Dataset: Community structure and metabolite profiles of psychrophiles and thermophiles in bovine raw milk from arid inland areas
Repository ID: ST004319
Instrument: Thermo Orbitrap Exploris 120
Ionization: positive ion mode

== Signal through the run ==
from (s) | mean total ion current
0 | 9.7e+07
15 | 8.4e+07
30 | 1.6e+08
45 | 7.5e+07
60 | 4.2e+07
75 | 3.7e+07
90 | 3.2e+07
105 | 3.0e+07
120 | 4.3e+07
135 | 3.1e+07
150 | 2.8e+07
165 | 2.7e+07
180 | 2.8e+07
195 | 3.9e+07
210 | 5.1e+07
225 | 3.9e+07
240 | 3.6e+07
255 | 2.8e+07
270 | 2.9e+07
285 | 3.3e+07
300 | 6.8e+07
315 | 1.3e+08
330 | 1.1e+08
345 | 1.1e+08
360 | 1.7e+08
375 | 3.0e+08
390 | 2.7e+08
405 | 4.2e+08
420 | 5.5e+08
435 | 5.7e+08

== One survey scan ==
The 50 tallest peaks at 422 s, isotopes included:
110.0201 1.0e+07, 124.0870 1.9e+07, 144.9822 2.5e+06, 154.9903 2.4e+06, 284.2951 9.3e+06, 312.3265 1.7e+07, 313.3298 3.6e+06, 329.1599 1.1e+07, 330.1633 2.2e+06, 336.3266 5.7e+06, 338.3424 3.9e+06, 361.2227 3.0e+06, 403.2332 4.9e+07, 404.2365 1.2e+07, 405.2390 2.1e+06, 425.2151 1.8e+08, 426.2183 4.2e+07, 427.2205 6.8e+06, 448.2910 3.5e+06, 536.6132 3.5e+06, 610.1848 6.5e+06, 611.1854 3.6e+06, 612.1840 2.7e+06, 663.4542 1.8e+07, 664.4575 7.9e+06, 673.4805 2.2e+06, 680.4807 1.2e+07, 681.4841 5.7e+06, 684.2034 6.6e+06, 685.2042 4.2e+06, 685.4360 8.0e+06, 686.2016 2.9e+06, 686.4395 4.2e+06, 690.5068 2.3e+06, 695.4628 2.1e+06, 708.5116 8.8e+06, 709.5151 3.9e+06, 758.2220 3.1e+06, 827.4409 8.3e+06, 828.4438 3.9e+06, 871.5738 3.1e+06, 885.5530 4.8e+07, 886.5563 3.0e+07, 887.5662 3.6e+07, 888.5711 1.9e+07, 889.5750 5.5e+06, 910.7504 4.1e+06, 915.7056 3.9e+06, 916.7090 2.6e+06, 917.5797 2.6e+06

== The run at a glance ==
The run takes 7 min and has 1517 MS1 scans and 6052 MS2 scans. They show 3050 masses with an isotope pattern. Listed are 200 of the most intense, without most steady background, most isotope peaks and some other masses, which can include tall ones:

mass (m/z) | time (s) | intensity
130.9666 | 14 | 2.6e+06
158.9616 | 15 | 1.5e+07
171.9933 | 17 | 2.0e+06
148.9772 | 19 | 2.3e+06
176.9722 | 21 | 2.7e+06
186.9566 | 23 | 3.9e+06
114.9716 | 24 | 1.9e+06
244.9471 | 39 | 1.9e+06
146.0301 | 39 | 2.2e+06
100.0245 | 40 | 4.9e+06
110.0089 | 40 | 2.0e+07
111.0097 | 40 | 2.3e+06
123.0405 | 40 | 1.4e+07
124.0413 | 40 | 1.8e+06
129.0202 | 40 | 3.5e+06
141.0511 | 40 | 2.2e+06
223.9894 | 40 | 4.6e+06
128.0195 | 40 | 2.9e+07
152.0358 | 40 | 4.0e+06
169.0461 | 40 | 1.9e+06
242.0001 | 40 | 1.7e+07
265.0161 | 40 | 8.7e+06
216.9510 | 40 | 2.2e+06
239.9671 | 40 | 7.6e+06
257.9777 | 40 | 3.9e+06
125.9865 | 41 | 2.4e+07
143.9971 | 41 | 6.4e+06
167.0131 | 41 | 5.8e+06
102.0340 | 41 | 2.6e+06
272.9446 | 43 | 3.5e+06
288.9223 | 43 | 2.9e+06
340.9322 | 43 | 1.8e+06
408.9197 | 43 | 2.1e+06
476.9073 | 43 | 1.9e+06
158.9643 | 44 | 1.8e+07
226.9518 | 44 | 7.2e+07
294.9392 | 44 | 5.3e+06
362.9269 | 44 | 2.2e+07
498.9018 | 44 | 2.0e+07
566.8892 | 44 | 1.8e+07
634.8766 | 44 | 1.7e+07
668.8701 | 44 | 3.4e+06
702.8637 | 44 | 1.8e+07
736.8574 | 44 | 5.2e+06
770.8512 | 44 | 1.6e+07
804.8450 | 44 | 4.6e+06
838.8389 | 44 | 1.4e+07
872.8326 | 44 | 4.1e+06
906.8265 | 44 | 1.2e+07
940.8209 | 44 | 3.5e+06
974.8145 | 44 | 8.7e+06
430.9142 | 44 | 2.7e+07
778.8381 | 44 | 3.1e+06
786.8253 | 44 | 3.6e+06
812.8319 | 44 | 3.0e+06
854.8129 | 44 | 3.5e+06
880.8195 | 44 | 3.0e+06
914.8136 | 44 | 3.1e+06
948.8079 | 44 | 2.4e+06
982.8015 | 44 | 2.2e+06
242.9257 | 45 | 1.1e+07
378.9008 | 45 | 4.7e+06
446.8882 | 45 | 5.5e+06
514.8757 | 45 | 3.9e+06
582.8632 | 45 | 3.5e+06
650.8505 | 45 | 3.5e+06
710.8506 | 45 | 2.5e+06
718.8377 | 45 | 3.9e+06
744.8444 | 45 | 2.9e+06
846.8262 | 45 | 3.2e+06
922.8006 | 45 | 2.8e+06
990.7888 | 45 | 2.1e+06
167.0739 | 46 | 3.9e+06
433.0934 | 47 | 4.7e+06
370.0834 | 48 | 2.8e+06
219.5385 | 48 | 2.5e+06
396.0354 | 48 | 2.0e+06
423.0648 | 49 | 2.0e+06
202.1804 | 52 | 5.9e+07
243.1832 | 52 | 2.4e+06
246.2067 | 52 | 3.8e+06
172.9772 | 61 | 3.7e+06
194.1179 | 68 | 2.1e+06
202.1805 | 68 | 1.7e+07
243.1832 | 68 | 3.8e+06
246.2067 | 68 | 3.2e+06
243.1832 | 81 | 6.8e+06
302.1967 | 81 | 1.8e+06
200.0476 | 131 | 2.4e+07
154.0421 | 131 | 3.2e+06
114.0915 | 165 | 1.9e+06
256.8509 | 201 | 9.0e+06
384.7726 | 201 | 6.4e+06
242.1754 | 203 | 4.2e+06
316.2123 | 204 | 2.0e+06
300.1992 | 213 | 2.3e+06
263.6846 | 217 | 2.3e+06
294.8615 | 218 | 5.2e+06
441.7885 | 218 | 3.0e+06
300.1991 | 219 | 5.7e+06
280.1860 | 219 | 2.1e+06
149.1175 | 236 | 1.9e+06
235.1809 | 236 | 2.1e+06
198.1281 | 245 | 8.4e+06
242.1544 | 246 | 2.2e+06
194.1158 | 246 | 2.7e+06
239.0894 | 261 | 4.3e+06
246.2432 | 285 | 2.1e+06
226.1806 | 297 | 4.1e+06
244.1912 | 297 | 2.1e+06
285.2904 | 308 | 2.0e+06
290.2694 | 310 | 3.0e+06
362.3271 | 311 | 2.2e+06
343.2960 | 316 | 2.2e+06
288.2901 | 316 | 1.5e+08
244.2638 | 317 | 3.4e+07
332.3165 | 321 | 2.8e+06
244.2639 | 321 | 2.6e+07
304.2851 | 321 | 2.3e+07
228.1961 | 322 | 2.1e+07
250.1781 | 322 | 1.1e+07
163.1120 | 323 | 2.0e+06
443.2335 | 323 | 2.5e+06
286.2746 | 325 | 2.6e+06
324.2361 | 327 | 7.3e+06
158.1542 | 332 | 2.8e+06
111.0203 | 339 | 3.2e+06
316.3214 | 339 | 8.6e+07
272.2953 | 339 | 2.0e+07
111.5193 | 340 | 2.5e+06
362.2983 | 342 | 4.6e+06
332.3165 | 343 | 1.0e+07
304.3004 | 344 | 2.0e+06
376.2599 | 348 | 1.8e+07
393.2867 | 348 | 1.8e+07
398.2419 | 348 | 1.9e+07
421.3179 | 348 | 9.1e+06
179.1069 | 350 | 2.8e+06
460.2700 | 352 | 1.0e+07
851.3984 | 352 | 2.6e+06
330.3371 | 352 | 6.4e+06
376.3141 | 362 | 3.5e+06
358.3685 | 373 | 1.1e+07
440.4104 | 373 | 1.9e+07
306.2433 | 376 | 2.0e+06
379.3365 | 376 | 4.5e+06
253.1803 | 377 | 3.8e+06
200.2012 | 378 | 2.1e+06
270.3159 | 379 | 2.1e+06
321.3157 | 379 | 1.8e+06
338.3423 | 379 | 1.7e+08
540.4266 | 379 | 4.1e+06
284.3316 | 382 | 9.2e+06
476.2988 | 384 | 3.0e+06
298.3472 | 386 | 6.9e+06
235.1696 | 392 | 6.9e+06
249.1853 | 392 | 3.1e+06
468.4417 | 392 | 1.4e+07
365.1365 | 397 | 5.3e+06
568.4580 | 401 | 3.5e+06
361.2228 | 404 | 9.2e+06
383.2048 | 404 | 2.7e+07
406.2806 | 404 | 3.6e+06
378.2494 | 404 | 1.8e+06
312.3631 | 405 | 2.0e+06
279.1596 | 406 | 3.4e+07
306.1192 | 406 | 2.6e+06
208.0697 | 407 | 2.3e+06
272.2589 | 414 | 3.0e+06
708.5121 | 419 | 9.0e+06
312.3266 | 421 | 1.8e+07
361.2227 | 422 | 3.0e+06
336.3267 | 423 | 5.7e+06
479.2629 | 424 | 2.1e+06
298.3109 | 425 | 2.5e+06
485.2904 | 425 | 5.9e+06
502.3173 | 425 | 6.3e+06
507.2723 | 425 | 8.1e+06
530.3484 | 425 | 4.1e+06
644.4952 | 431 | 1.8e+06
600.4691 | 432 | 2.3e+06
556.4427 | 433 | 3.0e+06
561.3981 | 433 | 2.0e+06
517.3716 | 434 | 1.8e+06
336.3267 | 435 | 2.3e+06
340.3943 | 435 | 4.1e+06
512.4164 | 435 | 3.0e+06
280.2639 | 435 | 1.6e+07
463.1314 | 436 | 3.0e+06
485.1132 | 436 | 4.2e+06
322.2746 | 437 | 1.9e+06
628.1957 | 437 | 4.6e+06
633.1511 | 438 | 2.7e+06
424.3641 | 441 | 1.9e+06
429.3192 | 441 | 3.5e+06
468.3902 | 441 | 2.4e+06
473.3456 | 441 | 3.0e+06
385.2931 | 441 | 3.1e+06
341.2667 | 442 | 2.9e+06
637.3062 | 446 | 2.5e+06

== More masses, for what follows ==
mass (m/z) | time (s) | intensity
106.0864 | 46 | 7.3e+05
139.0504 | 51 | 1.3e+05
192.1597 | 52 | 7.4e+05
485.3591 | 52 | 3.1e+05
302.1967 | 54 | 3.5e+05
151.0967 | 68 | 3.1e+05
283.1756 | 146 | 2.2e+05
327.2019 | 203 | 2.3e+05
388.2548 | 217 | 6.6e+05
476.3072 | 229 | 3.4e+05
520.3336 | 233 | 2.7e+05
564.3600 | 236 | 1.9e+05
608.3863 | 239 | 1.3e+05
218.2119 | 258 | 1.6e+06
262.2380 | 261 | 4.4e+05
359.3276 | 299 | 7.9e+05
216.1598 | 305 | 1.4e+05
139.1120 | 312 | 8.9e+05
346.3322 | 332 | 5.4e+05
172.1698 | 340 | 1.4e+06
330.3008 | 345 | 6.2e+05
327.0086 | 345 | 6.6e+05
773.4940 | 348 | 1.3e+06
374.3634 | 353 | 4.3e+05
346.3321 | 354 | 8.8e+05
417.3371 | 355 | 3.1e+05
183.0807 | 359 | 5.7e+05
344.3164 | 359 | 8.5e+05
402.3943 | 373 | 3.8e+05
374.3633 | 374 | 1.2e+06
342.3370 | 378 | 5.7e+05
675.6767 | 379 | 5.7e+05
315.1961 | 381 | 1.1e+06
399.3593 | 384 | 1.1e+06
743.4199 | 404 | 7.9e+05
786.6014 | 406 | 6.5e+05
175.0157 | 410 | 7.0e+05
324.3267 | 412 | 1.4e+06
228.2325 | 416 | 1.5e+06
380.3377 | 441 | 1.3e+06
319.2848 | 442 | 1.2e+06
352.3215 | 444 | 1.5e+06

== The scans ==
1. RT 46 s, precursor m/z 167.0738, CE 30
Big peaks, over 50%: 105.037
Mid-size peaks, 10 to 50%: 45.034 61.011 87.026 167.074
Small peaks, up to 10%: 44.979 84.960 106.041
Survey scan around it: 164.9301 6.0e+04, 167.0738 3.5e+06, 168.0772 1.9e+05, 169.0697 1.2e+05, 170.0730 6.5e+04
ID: [M+H]+ of C6H14O3S; best candidate, uncertain: 2-[2-(2-hydroxyethylsulfanyl)ethoxy]ethanol, OCCOCCSCCO.
Peak formulas, by exact mass: 45.034: C2H5O+ (loss of C4H10O2S); 61.011: C2H5S+ (loss of C4H10O3); 87.026: C4H7S+; 105.037: C4H9OS+ (loss of C2H6O2); 167.074: precursor
Structure candidates for C6H14O3S [M+H]+, most likely first: 2-[2-(2-hydroxyethylsulfanyl)ethoxy]ethanol, OCCOCCSCCO: 70%; other: 30%

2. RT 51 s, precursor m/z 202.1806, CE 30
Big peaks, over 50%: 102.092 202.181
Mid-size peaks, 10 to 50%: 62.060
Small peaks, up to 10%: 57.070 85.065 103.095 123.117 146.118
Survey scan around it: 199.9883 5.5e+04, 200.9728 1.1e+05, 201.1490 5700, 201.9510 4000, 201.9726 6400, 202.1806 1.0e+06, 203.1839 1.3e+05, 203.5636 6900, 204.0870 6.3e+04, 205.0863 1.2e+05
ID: [M+H]+ of C11H23NO2, probably 4-Hydroxy-1-(2-hydroxyethyl)-2,2,6,6-tetramethylpiperidine, CC1(C)CC(O)CC(C)(C)N1CCO. Likely class: Piperidines.
Peak formulas, by exact mass: 62.060: C2H8NO+ (loss of C9H16O); 85.065: C5H9O+ (loss of C6H15NO); 102.092: C5H12NO+ (loss of C6H12O); 123.117: C9H15+; 202.181: precursor
Structure candidates for C11H23NO2 [M+H]+, most likely first: 4-Hydroxy-1-(2-hydroxyethyl)-2,2,6,6-tetramethylpiperidine, CC1(C)CC(O)CC(C)(C)N1CCO: 78%; 1-(2-hydroxyethyl)-2,2,5,6-tetramethylpiperidin-4-ol, CC1C(O)CC(C)(C)N(CCO)C1C: 4%; 1-(2-hydroxyethyl)-2,2,5,5-tetramethylpiperidin-4-ol, CC1(C)CN(CCO)C(C)(C)CC1O: 4%; other: 14%

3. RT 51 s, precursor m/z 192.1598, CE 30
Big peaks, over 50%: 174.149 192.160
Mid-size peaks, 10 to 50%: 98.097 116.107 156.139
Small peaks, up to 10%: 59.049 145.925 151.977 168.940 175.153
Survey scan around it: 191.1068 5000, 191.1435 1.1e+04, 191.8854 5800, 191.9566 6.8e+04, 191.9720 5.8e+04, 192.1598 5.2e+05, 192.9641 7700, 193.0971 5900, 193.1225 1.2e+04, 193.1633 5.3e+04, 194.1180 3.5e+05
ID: Putatively Triisopropanolamine (C9H21NO3, [M+H]+): CC(O)CN(CC(C)O)CC(C)O.
Peak formulas, by exact mass: 59.049: C3H7O+ (loss of C6H15NO2); 98.097: C6H12N+; 116.107: C6H14NO+ (loss of C3H8O2); 156.139: C9H18NO+ (loss of 2 H2O); 174.149: C9H20NO2+ (loss of H2O); 192.160: precursor

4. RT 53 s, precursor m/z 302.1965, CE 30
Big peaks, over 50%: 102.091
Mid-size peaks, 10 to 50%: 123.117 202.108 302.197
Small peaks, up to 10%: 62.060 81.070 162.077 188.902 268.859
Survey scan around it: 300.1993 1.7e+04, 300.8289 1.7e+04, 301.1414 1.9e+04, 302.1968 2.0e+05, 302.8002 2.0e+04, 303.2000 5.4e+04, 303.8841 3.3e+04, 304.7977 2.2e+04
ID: [M+H]+ of C15H27NO5; a weak lead is CC1(C)CC(OC(=O)CCC(=O)O)CC(C)(C)N1CCO or something close to it.
Peak formulas, by exact mass: 62.060: C2H8NO+; 81.070: C6H9+; 102.091: C5H12NO+; 123.117: C9H15+ (loss of C6H13NO5); 162.077: C6H12NO4+ (loss of C9H16O); 202.108: C9H16NO4+ (loss of C6H12O); 302.197: precursor

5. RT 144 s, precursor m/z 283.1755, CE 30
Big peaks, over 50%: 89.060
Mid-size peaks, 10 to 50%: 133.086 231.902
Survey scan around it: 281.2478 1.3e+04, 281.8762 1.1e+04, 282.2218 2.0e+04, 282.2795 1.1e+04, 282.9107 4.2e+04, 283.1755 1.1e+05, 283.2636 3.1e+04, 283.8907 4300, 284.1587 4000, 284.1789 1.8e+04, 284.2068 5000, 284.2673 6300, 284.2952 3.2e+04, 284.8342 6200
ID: [M+H]+ of C12H26O7; a weak lead is Hexaethylene glycol, OCCOCCOCCOCCOCCOCCO or something close to it.
Peak formulas, by exact mass: 89.060: C4H9O2+ (loss of C8H18O5); 133.086: C6H13O3+ (loss of C6H14O4)
Structure candidates for C12H26O7 [M+H]+, most likely first: Hexaethylene glycol, OCCOCCOCCOCCOCCOCCO: 49%; other: 51%

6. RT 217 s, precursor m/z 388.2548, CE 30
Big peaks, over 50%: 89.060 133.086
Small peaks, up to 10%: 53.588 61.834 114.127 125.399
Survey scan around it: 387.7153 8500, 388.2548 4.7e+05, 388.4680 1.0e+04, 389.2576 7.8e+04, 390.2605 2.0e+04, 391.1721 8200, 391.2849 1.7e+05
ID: [M+NH4]+ of C16H34O9, probably Octaethylene glycol, OCCOCCOCCOCCOCCOCCOCCOCCO.
Peak formulas, by exact mass: 89.060: C4H9O2+; 133.086: C6H13O3+
Structure candidates for C16H34O9 [M+NH4]+, most likely first: Octaethylene glycol, OCCOCCOCCOCCOCCOCCOCCOCCO: 83%; other: 17%

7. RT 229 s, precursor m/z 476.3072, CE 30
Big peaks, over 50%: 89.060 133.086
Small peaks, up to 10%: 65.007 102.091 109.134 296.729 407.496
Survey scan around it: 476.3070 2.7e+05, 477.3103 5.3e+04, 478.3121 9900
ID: [M+NH4]+ of C20H42O11, probably decaethylene glycol, OCCOCCOCCOCCOCCOCCOCCOCCOCCOCCO. Likely class: Organooxygen compounds.
Peak formulas, by exact mass: 89.060: C4H9O2+; 133.086: C6H13O3+
Structure candidates for C20H42O11 [M+NH4]+, most likely first: decaethylene glycol, OCCOCCOCCOCCOCCOCCOCCOCCOCCOCCO: 84%; other: 16%

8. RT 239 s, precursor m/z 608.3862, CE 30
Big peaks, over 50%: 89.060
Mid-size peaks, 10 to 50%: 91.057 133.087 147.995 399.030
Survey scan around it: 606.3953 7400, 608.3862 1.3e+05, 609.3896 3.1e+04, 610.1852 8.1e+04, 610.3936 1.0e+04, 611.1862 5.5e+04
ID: [M+NH4]+ of C26H54O14, probably HO-PEG13-OH, OCCOCCOCCOCCOCCOCCOCCOCCOCCOCCOCCOCCOCCO. Likely class: Organooxygen compounds.
Peak formulas, by exact mass: 89.060: C4H9O2+; 133.087: C6H13O3+
Structure candidates for C26H54O14 [M+NH4]+, most likely first: HO-PEG13-OH, OCCOCCOCCOCCOCCOCCOCCOCCOCCOCCOCCOCCOCCO: 89%; other: 11%

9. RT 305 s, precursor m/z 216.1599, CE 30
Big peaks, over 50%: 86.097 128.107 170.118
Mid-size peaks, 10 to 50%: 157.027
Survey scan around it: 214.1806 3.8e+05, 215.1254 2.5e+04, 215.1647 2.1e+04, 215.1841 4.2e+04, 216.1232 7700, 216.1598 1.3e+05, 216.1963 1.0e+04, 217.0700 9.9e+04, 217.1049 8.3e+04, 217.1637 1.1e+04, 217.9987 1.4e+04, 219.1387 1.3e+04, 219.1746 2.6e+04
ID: Ethyl 3-(N-butylacetamido)propionate, CCCCN(CCC(=O)OCC)C(C)=O; C11H21NO3, [M+H]+. No standard was run. Likely class: Carboxylic acids and derivatives.
Peak formulas, by exact mass: 86.097: C5H12N+ (loss of C6H10O3); 128.107: C7H14NO+ (loss of C4H8O2); 170.118: C9H16NO2+ (loss of C2H6O)
Structure candidates for C11H21NO3 [M+H]+, most likely first: Ethyl 3-(N-butylacetamido)propionate, CCCCN(CCC(=O)OCC)C(C)=O: 95%; other: 5%

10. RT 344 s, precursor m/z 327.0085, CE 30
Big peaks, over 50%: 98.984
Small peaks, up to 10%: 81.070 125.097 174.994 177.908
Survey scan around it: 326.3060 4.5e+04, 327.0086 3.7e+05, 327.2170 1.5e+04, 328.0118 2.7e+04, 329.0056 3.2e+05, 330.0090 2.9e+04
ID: [M+H]+ of C9H18Cl3O4P; a weak lead is Tris(1-chloro-2-propyl)phosphate, CC(CCl)OP(=O)(OC(C)CCl)OC(C)CCl or something close to it. Likely class: Organic phosphoric acids and derivatives.
Peak formulas, by exact mass: 81.070: C6H9+
Structure candidates for C9H18Cl3O4P [M+H]+, most likely first: Tris(1-chloro-2-propyl)phosphate, CC(CCl)OP(=O)(OC(C)CCl)OC(C)CCl: 42%; Tris(2-chloropropyl) phosphate, CC(Cl)COP(=O)(OCC(C)Cl)OCC(C)Cl: 9%; other: 49%

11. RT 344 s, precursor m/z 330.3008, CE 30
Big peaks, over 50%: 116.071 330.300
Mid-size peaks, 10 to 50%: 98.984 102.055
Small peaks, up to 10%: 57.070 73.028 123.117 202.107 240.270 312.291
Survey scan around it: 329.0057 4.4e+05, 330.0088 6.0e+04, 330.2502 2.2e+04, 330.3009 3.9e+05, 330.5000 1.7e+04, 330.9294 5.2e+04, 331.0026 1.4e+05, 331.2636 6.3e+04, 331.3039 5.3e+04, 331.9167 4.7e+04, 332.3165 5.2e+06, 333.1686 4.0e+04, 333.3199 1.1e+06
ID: [M+H]+ of C19H39NO3; a weak lead is CCCCCCCCCCCCCCCNC(C(=O)O)C(C)O or something close to it.
Peak formulas, by exact mass: 57.070: C4H9+; 73.028: C3H5O2+; 102.055: C4H8NO2+; 116.071: C5H10NO2+; 123.117: C9H15+; 240.270: C16H34N+ (loss of C3H6O3); 312.291: C19H38NO2+ (loss of H2O); 330.300: precursor

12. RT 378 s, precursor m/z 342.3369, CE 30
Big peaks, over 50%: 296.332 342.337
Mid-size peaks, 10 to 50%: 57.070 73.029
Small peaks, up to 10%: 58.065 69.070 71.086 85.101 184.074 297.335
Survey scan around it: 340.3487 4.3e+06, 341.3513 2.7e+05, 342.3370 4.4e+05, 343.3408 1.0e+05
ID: [M+H]+ of C21H43NO2; a weak lead is 2-(octadecylamino)propanoic acid, CCCCCCCCCCCCCCCCCCNC(C)C(=O)O or something close to it. Likely class: Carboxylic acids and derivatives.
Peak formulas, by exact mass: 57.070: C4H9+; 58.065: C3H8N+; 69.070: C5H9+; 71.086: C5H11+; 73.029: C3H5O2+; 85.101: C6H13+; 296.332: C20H42N+ (loss of CH2O2); 342.337: precursor

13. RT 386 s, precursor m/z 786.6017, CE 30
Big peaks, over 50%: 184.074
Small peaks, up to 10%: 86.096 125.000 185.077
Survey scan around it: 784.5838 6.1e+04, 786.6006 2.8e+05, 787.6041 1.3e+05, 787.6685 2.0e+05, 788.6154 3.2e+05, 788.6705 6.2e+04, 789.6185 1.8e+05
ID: Lipid: PC 36:2 (C44H84NO8P, [M+H]+).
Peak formulas, by exact mass: 86.096: C5H12N+; 184.074: C5H15NO4P+

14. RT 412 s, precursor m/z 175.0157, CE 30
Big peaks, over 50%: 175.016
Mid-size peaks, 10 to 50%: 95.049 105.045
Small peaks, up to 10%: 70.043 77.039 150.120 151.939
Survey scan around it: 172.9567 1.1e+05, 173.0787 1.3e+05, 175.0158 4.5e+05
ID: [M+H]+ of C6H7O4P, probably Phenylphosphoric acid, O=P(O)(O)Oc1ccccc1. Likely class: Organic phosphoric acids and derivatives.
Peak formulas, by exact mass: 77.039: C6H5+ phenyl; 95.049: C6H7O+ (loss of HPO3); 175.016: precursor
Structure candidates for C6H7O4P [M+H]+, most likely first: Phenylphosphoric acid, O=P(O)(O)Oc1ccccc1: 85%; O=[PH](O)OOc1ccccc1 (in silico): 3%; other: 12%

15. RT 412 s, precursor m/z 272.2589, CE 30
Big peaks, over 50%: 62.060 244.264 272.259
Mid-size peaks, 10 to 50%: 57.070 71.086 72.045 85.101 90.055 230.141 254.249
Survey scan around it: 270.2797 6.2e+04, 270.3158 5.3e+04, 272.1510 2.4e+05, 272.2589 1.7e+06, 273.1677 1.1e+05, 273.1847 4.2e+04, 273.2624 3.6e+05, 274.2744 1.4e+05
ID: N-acylethanolamine; NAE 14:0; C16H33NO2; [M+H]+. Branching and the place of the chain on the backbone are not determined.
Peak formulas, by exact mass: 57.070: C4H9+; 62.060: C2H8NO+; 71.086: C5H11+; 72.045: C3H6NO+; 85.101: C6H13+ (loss of C10H21NO2); 90.055: C3H8NO2+ (loss of C13H26); 244.264: C15H34NO+ (loss of CO); 254.249: C16H32NO+ (loss of H2O); 272.259: precursor

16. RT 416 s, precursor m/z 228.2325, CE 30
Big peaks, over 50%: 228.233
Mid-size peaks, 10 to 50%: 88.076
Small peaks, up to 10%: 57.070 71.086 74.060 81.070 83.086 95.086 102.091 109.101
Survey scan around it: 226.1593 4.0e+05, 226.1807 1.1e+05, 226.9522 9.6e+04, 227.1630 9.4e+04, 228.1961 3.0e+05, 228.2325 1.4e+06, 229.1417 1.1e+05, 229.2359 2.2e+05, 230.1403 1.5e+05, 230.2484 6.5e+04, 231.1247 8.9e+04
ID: [M+H]+ of C14H29NO: Tetradecanamide, CCCCCCCCCCCCCC(N)=O, or an isomer much like it. Likely class: Fatty Acyls.
Peak formulas, by exact mass: 57.070: C4H9+ (loss of C10H21NO); 71.086: C5H11+ (loss of C9H19NO); 74.060: C3H8NO+ (loss of C11H22); 81.070: C6H9+; 83.086: C6H11+ (loss of C8H19NO); 88.076: C4H10NO+ (loss of C10H20); 95.086: C7H11+; 102.091: C5H12NO+ (loss of C9H18); 109.101: C8H13+; 228.233: precursor

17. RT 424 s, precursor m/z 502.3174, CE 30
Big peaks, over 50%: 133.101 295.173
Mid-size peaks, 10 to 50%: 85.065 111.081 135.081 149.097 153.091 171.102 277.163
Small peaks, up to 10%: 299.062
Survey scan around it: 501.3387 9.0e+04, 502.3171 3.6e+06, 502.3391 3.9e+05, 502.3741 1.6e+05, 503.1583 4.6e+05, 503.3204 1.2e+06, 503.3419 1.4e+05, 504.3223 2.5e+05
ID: [M+NH4]+ of C29H40O6; probably CCCc1ccc(C2OC(C(O)CO)C3OC(c4ccc(CCC)cc4)OC(CCC)C3O2)cc1 or a near isomer.
Peak formulas, by exact mass: 85.065: C5H9O+; 111.081: C7H11O+; 133.101: C10H13+; 135.081: C9H11O+; 149.097: C10H13O+; 153.091: C9H13O2+; 171.102: C9H15O3+
Structure candidates for C29H40O6 [M+NH4]+, most likely first: CCCc1ccc(C2OC(C(O)CO)C3OC(c4ccc(CCC)cc4)OC(CCC)C3O2)cc1: 39%; other: 61%

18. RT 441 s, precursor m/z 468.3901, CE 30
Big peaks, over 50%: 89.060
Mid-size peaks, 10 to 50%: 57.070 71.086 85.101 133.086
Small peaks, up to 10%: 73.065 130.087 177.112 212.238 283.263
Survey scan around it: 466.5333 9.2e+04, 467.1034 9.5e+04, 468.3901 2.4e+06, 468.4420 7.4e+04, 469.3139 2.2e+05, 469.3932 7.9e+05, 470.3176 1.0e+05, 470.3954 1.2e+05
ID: [M+NH4]+ of C24H50O7; a weak lead is Hexaethylene glycol monododecyl ether, CCCCCCCCCCCCOCCOCCOCCOCCOCCOCCO or something close to it. Likely class: Organooxygen compounds.
Peak formulas, by exact mass: 57.070: C4H9+; 71.086: C5H11+; 73.065: C4H9O+; 85.101: C6H13+; 212.238: C14H30N+

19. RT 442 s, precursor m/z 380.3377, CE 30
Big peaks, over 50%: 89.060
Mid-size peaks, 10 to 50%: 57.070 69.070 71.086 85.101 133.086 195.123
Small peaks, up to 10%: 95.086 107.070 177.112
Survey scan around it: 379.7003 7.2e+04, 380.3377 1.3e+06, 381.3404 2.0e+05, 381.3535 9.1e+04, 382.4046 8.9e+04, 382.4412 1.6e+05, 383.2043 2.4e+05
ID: [M+NH4]+ of C20H42O5; probably 3,6,9,12-Tetraoxatetracosan-1-ol, CCCCCCCCCCCCOCCOCCOCCOCCO or a near isomer. Likely class: Organooxygen compounds.
Peak formulas, by exact mass: 57.070: C4H9+; 69.070: C5H9+; 71.086: C5H11+; 85.101: C6H13+; 95.086: C7H11+; 107.070: C4H11O3+; 195.123: C8H19O5+ (loss of C12H27N)

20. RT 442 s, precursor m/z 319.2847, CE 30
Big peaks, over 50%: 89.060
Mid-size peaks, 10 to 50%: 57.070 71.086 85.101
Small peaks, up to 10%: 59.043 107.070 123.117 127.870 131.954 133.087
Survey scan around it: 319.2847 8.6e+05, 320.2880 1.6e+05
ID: C18H38O4, seen as [M+H]+. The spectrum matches Triethylene Glycol Monododecyl Ether, C(CCCCCC)CCCCCOCCOCCOCCO (MSI level 2). The spectrum does not place double bonds or branches.
Peak formulas, by exact mass: 57.070: C4H9+; 71.086: C5H11+; 85.101: C6H13+

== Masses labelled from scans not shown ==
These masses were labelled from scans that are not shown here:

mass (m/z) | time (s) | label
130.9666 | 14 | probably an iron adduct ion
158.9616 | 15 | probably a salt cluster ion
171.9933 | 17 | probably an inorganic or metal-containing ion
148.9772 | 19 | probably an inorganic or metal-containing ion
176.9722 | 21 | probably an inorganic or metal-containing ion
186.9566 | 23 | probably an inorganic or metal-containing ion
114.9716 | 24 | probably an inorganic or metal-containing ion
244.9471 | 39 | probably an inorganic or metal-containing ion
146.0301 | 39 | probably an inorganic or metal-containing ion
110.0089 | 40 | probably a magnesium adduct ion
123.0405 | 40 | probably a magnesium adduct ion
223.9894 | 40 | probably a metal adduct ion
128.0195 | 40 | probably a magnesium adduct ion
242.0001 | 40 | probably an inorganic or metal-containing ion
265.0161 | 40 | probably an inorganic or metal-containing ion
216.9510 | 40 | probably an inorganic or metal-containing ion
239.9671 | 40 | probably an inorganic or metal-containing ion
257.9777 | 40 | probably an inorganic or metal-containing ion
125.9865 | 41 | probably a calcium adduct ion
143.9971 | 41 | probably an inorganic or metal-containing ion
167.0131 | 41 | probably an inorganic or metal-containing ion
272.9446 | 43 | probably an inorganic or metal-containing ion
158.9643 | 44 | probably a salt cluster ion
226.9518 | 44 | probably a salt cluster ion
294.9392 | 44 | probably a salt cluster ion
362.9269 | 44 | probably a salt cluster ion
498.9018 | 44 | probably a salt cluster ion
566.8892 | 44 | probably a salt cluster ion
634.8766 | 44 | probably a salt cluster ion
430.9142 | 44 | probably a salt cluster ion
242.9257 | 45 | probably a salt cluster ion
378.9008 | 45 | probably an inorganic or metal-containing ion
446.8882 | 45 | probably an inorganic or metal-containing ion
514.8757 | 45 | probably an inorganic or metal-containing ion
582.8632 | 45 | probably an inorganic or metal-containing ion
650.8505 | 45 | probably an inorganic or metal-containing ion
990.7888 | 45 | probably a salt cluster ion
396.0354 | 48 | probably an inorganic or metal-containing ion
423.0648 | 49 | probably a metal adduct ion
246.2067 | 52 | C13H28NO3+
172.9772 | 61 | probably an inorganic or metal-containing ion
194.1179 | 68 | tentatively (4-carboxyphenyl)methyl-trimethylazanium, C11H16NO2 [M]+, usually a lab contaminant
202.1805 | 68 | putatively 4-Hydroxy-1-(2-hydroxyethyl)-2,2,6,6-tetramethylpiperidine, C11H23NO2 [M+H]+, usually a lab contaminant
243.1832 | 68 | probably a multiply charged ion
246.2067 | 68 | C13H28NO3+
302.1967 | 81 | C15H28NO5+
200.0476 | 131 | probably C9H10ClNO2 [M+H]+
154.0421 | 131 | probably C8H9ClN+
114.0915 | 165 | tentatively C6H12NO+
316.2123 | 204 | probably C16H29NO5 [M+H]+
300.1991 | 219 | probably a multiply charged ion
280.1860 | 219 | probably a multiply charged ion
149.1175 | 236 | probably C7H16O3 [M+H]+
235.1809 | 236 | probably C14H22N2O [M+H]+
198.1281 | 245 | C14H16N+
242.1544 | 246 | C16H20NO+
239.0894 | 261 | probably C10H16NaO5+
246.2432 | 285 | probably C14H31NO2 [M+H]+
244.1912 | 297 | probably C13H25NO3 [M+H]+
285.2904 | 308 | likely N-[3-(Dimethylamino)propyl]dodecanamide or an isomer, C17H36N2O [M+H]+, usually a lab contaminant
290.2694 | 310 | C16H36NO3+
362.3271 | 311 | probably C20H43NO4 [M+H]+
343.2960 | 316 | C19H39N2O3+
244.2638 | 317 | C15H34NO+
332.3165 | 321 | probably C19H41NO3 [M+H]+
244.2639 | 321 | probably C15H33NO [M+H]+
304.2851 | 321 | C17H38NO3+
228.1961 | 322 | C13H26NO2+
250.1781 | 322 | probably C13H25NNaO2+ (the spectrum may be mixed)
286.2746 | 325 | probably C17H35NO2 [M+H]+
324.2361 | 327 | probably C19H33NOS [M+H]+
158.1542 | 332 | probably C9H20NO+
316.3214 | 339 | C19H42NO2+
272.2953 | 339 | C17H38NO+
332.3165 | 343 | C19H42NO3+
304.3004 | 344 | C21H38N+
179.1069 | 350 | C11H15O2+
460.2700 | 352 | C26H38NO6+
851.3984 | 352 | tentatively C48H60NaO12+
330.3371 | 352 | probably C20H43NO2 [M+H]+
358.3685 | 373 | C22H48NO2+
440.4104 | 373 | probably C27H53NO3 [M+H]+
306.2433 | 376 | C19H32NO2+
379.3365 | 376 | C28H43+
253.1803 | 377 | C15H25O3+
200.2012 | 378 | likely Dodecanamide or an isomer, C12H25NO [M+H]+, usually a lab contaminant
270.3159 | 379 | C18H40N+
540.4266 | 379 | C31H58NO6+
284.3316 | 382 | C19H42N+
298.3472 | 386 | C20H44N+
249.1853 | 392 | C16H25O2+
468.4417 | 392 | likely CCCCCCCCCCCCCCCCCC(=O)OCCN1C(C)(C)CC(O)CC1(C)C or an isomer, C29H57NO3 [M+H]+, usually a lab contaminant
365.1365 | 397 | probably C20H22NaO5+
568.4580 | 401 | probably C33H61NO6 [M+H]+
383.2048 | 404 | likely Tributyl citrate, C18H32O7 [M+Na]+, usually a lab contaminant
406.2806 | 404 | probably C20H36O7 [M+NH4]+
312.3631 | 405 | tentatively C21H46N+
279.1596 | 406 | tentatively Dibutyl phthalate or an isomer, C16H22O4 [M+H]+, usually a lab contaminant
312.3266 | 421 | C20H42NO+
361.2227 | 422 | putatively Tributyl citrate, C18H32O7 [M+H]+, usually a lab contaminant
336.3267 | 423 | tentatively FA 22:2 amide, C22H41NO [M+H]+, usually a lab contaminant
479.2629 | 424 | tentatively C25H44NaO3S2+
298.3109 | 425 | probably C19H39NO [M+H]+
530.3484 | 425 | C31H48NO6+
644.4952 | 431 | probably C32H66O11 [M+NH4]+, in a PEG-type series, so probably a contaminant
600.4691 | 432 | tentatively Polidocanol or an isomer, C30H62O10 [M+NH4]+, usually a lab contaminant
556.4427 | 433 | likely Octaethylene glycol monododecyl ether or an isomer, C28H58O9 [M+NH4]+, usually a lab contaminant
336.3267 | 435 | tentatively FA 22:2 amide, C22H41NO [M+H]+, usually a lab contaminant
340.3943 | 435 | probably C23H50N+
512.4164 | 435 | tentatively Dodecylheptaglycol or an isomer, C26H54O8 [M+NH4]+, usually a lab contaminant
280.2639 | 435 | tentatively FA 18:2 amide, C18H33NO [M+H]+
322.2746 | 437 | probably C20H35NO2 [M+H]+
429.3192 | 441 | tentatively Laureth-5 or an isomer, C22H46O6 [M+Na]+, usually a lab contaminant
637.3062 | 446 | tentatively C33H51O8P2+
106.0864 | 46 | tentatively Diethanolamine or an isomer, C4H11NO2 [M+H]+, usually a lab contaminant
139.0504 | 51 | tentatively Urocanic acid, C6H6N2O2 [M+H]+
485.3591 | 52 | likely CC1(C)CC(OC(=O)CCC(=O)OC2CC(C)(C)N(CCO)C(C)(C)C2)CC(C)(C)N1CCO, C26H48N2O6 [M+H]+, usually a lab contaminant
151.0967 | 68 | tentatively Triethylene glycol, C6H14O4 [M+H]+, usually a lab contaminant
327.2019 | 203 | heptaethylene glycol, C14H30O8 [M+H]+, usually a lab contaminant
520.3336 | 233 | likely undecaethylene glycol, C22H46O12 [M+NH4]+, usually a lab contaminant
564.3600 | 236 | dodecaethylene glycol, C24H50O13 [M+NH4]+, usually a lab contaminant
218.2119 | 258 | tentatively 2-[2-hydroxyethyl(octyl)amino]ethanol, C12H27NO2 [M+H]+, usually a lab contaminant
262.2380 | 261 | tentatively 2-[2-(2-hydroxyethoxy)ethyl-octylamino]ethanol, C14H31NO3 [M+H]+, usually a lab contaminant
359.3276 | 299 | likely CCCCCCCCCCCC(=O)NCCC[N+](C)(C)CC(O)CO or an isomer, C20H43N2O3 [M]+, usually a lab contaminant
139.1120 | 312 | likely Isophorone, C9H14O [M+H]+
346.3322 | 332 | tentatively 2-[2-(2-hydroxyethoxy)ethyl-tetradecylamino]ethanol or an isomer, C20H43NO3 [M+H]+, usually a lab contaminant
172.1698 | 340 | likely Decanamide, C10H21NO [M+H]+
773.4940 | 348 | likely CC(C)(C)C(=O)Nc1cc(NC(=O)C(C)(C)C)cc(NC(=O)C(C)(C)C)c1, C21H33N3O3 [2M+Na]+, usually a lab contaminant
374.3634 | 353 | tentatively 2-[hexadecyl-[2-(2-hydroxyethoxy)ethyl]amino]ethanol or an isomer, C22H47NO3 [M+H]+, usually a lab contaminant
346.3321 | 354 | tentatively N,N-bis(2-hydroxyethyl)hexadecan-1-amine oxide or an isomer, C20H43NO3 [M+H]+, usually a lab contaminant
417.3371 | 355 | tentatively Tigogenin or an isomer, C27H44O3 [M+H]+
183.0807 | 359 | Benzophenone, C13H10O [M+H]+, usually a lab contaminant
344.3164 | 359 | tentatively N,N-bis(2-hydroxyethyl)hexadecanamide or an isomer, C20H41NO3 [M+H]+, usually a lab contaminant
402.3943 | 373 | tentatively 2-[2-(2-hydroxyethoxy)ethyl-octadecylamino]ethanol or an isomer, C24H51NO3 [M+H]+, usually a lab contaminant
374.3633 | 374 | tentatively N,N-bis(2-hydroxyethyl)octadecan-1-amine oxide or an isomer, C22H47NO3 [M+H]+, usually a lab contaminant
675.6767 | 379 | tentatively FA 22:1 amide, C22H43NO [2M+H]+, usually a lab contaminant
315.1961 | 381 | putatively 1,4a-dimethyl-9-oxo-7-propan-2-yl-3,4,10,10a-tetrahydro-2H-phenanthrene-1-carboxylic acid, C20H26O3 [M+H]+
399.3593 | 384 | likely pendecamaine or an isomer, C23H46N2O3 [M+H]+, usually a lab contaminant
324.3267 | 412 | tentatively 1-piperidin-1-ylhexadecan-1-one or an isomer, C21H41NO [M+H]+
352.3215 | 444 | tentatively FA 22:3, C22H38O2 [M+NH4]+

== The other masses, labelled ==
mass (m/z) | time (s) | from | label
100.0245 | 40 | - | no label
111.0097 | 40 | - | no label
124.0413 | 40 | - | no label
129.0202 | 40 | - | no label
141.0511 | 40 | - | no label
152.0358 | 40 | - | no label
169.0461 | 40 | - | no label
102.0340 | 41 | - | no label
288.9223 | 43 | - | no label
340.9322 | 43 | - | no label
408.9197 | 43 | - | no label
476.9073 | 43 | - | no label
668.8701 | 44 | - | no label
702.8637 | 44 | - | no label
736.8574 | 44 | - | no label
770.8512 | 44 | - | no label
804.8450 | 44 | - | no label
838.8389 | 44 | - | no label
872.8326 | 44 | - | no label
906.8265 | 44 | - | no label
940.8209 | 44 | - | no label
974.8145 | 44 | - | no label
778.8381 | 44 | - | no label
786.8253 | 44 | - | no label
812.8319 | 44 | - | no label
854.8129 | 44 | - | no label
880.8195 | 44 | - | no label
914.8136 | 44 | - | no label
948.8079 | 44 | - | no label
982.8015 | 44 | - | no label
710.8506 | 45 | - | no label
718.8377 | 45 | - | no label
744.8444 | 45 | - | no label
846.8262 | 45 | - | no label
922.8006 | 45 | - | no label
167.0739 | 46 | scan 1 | tentatively 2-[2-(2-hydroxyethylsulfanyl)ethoxy]ethanol, C6H14O3S [M+H]+, usually a lab contaminant
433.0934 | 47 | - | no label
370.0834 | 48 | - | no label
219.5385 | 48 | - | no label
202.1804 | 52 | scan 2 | likely 4-Hydroxy-1-(2-hydroxyethyl)-2,2,6,6-tetramethylpiperidine, C11H23NO2 [M+H]+, usually a lab contaminant
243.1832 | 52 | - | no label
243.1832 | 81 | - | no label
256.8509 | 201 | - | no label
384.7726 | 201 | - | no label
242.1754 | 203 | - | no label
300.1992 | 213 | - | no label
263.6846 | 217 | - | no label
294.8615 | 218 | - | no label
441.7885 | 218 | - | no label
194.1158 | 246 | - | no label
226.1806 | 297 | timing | probably [M+H-H2O]+ of the molecule that gives 244.1912 (C13H25NO3)
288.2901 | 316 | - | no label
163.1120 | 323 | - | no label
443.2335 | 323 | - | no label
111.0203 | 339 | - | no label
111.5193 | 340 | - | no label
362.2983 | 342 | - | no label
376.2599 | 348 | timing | probably [M+H]+ of the molecule that gives 773.4940 (C21H33N3O3), usually a lab contaminant
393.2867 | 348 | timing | probably [M+NH4]+ of the molecule that gives 773.4940 (C21H33N3O3), usually a lab contaminant
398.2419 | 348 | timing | probably [M+Na]+ of the molecule that gives 773.4940 (C21H33N3O3), usually a lab contaminant
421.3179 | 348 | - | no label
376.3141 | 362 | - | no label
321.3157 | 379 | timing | probably [M+H-NH3]+ of the molecule that gives 675.6767 (tentatively FA 22:1 amide), usually a lab contaminant
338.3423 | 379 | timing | probably [M+H]+ of the molecule that gives 675.6767 (tentatively FA 22:1 amide), usually a lab contaminant
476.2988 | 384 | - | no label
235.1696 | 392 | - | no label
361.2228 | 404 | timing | probably [M+H]+ of the molecule that gives 383.2048 (likely Tributyl citrate), usually a lab contaminant
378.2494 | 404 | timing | probably [M+NH4]+ of the molecule that gives 383.2048 (likely Tributyl citrate), usually a lab contaminant
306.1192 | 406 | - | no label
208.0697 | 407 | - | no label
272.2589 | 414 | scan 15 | NAE 14:0, C16H33NO2 [M+H]+
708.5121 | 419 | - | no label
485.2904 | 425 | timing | probably [M+H]+ of the molecule that gives 502.3173 (C29H40O6)
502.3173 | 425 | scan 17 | likely CCCc1ccc(C2OC(C(O)CO)C3OC(c4ccc(CCC)cc4)OC(CCC)C3O2)cc1 or an isomer, C29H40O6 [M+NH4]+
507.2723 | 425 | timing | probably [M+Na]+ of the molecule that gives 502.3173 (C29H40O6)
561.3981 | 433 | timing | probably [M+Na]+ of the molecule that gives 556.4427 (likely Octaethylene glycol monododecyl ether or an isomer), usually a lab contaminant
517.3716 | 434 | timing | probably [M+Na]+ of the molecule that gives 512.4164 (tentatively Dodecylheptaglycol or an isomer), usually a lab contaminant
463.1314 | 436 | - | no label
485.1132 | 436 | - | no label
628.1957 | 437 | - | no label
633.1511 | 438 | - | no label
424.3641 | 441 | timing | probably [M+NH4]+ of the molecule that gives 429.3192 (tentatively Laureth-5 or an isomer), usually a lab contaminant
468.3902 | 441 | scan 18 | tentatively Hexaethylene glycol monododecyl ether or an isomer, C24H50O7 [M+NH4]+, usually a lab contaminant
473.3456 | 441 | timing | probably [M+Na]+ of the molecule that gives 468.3902 (tentatively Hexaethylene glycol monododecyl ether or an isomer), usually a lab contaminant
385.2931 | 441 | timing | probably [M+Na]+ of the molecule that gives 380.3377 (likely 3,6,9,12-Tetraoxatetracosan-1-ol or an isomer), usually a lab contaminant
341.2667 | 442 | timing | probably [M+Na]+ of the molecule that gives 319.2848 (putatively Triethylene Glycol Monododecyl Ether or an isomer), usually a lab contaminant
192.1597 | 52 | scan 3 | putatively Triisopropanolamine, C9H21NO3 [M+H]+, usually a lab contaminant
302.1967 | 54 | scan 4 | tentatively CC1(C)CC(OC(=O)CCC(=O)O)CC(C)(C)N1CCO or an isomer, C15H27NO5 [M+H]+, usually a lab contaminant
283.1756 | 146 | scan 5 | tentatively Hexaethylene glycol or an isomer, C12H26O7 [M+H]+, usually a lab contaminant
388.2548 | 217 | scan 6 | likely Octaethylene glycol, C16H34O9 [M+NH4]+, usually a lab contaminant
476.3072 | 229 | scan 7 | likely decaethylene glycol, C20H42O11 [M+NH4]+, usually a lab contaminant
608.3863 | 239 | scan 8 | likely HO-PEG13-OH, C26H54O14 [M+NH4]+, usually a lab contaminant
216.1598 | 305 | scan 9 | Ethyl 3-(N-butylacetamido)propionate, C11H21NO3 [M+H]+
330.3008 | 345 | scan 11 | tentatively CCCCCCCCCCCCCCCNC(C(=O)O)C(C)O or an isomer, C19H39NO3 [M+H]+
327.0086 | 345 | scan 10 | tentatively Tris(1-chloro-2-propyl)phosphate or an isomer, C9H18Cl3O4P [M+H]+, usually a lab contaminant
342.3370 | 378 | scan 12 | tentatively 2-(octadecylamino)propanoic acid or an isomer, C21H43NO2 [M+H]+
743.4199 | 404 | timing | probably [2M+Na]+ of the molecule that gives 383.2048 (likely Tributyl citrate), usually a lab contaminant
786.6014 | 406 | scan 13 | PC 36:2, C44H84NO8P [M+H]+
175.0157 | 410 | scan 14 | likely Phenylphosphoric acid, C6H7O4P [M+H]+
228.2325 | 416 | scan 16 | Tetradecanamide or an isomer, C14H29NO [M+H]+, usually a lab contaminant
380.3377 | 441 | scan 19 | likely 3,6,9,12-Tetraoxatetracosan-1-ol or an isomer, C20H42O5 [M+NH4]+, usually a lab contaminant
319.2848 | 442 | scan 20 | putatively Triethylene Glycol Monododecyl Ether or an isomer, C18H38O4 [M+H]+, usually a lab contaminant

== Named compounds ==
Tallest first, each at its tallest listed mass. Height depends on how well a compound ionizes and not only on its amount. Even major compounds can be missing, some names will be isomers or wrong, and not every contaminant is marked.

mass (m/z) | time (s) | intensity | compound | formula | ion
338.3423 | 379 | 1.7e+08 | tentatively FA 22:1 amide, usually a lab contaminant | C22H43NO | probably [M+H]+
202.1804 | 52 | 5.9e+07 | likely 4-Hydroxy-1-(2-hydroxyethyl)-2,2,6,6-tetramethylpiperidine, usually a lab contaminant | C11H23NO2 | [M+H]+
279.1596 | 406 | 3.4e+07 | tentatively Dibutyl phthalate or an isomer, usually a lab contaminant | C16H22O4 | [M+H]+
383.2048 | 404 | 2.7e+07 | likely Tributyl citrate, usually a lab contaminant | C18H32O7 | [M+Na]+
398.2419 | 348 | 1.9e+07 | likely CC(C)(C)C(=O)Nc1cc(NC(=O)C(C)(C)C)cc(NC(=O)C(C)(C)C)c1, usually a lab contaminant | C21H33N3O3 | probably [M+Na]+
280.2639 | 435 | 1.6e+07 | tentatively FA 18:2 amide | C18H33NO | [M+H]+
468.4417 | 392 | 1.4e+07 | likely CCCCCCCCCCCCCCCCCC(=O)OCCN1C(C)(C)CC(O)CC1(C)C or an isomer, usually a lab contaminant | C29H57NO3 | [M+H]+
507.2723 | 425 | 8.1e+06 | likely CCCc1ccc(C2OC(C(O)CO)C3OC(c4ccc(CCC)cc4)OC(CCC)C3O2)cc1 or an isomer | C29H40O6 | probably [M+Na]+
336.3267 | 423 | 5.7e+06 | tentatively FA 22:2 amide, usually a lab contaminant | C22H41NO | [M+H]+
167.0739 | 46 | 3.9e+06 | tentatively 2-[2-(2-hydroxyethylsulfanyl)ethoxy]ethanol, usually a lab contaminant | C6H14O3S | [M+H]+
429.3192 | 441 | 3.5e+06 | tentatively Laureth-5 or an isomer, usually a lab contaminant | C22H46O6 | [M+Na]+
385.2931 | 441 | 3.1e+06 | likely 3,6,9,12-Tetraoxatetracosan-1-ol or an isomer, usually a lab contaminant | C20H42O5 | probably [M+Na]+
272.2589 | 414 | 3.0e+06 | NAE 14:0 | C16H33NO2 | [M+H]+
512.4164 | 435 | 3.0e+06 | tentatively Dodecylheptaglycol or an isomer, usually a lab contaminant | C26H54O8 | [M+NH4]+
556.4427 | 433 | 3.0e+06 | likely Octaethylene glycol monododecyl ether or an isomer, usually a lab contaminant | C28H58O9 | [M+NH4]+
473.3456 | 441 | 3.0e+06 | tentatively Hexaethylene glycol monododecyl ether or an isomer, usually a lab contaminant | C24H50O7 | probably [M+Na]+
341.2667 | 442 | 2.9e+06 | putatively Triethylene Glycol Monododecyl Ether or an isomer, usually a lab contaminant | C18H38O4 | probably [M+Na]+
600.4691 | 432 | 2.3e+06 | tentatively Polidocanol or an isomer, usually a lab contaminant | C30H62O10 | [M+NH4]+
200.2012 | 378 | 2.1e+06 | likely Dodecanamide or an isomer, usually a lab contaminant | C12H25NO | [M+H]+
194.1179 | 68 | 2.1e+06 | tentatively (4-carboxyphenyl)methyl-trimethylazanium, usually a lab contaminant | C11H16NO2 | [M]+
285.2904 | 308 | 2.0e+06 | likely N-[3-(Dimethylamino)propyl]dodecanamide or an isomer, usually a lab contaminant | C17H36N2O | [M+H]+
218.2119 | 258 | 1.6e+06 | tentatively 2-[2-hydroxyethyl(octyl)amino]ethanol, usually a lab contaminant | C12H27NO2 | [M+H]+
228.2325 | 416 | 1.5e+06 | Tetradecanamide or an isomer, usually a lab contaminant | C14H29NO | [M+H]+
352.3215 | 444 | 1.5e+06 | tentatively FA 22:3 | C22H38O2 | [M+NH4]+
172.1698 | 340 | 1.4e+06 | likely Decanamide | C10H21NO | [M+H]+
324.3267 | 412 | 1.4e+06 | tentatively 1-piperidin-1-ylhexadecan-1-one or an isomer | C21H41NO | [M+H]+
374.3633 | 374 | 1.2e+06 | tentatively N,N-bis(2-hydroxyethyl)octadecan-1-amine oxide or an isomer, usually a lab contaminant | C22H47NO3 | [M+H]+
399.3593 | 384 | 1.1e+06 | likely pendecamaine or an isomer, usually a lab contaminant | C23H46N2O3 | [M+H]+
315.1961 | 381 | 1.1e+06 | putatively 1,4a-dimethyl-9-oxo-7-propan-2-yl-3,4,10,10a-tetrahydro-2H-phenanthrene-1-carboxylic acid | C20H26O3 | [M+H]+
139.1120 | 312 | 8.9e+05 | likely Isophorone | C9H14O | [M+H]+
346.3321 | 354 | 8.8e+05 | tentatively N,N-bis(2-hydroxyethyl)hexadecan-1-amine oxide or an isomer, usually a lab contaminant | C20H43NO3 | [M+H]+
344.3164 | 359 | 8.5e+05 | tentatively N,N-bis(2-hydroxyethyl)hexadecanamide or an isomer, usually a lab contaminant | C20H41NO3 | [M+H]+
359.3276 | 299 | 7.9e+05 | likely CCCCCCCCCCCC(=O)NCCC[N+](C)(C)CC(O)CO or an isomer, usually a lab contaminant | C20H43N2O3 | [M]+
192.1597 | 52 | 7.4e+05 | putatively Triisopropanolamine, usually a lab contaminant | C9H21NO3 | [M+H]+
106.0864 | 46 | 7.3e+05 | tentatively Diethanolamine or an isomer, usually a lab contaminant | C4H11NO2 | [M+H]+
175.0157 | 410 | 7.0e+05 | likely Phenylphosphoric acid | C6H7O4P | [M+H]+
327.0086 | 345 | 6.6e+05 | tentatively Tris(1-chloro-2-propyl)phosphate or an isomer, usually a lab contaminant | C9H18Cl3O4P | [M+H]+
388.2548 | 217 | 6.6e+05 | likely Octaethylene glycol, usually a lab contaminant | C16H34O9 | [M+NH4]+
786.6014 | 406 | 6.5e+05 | PC 36:2 | C44H84NO8P | [M+H]+
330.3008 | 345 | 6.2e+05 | tentatively CCCCCCCCCCCCCCCNC(C(=O)O)C(C)O or an isomer | C19H39NO3 | [M+H]+
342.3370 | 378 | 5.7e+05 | tentatively 2-(octadecylamino)propanoic acid or an isomer | C21H43NO2 | [M+H]+
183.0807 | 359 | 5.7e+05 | Benzophenone, usually a lab contaminant | C13H10O | [M+H]+
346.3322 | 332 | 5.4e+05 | tentatively 2-[2-(2-hydroxyethoxy)ethyl-tetradecylamino]ethanol or an isomer, usually a lab contaminant | C20H43NO3 | [M+H]+
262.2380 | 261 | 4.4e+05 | tentatively 2-[2-(2-hydroxyethoxy)ethyl-octylamino]ethanol, usually a lab contaminant | C14H31NO3 | [M+H]+
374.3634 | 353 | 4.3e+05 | tentatively 2-[hexadecyl-[2-(2-hydroxyethoxy)ethyl]amino]ethanol or an isomer, usually a lab contaminant | C22H47NO3 | [M+H]+
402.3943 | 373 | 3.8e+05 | tentatively 2-[2-(2-hydroxyethoxy)ethyl-octadecylamino]ethanol or an isomer, usually a lab contaminant | C24H51NO3 | [M+H]+
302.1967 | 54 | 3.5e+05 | tentatively CC1(C)CC(OC(=O)CCC(=O)O)CC(C)(C)N1CCO or an isomer, usually a lab contaminant | C15H27NO5 | [M+H]+
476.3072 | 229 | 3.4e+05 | likely decaethylene glycol, usually a lab contaminant | C20H42O11 | [M+NH4]+
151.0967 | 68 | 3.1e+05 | tentatively Triethylene glycol, usually a lab contaminant | C6H14O4 | [M+H]+
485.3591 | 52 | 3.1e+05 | likely CC1(C)CC(OC(=O)CCC(=O)OC2CC(C)(C)N(CCO)C(C)(C)C2)CC(C)(C)N1CCO, usually a lab contaminant | C26H48N2O6 | [M+H]+
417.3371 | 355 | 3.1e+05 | tentatively Tigogenin or an isomer | C27H44O3 | [M+H]+
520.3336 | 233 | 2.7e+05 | likely undecaethylene glycol, usually a lab contaminant | C22H46O12 | [M+NH4]+
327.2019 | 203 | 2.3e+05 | heptaethylene glycol, usually a lab contaminant | C14H30O8 | [M+H]+
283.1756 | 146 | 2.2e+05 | tentatively Hexaethylene glycol or an isomer, usually a lab contaminant | C12H26O7 | [M+H]+
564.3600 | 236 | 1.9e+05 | dodecaethylene glycol, usually a lab contaminant | C24H50O13 | [M+NH4]+
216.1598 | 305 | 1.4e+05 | Ethyl 3-(N-butylacetamido)propionate | C11H21NO3 | [M+H]+
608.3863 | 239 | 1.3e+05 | likely HO-PEG13-OH, usually a lab contaminant | C26H54O14 | [M+NH4]+
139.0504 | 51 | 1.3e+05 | tentatively Urocanic acid | C6H6N2O2 | [M+H]+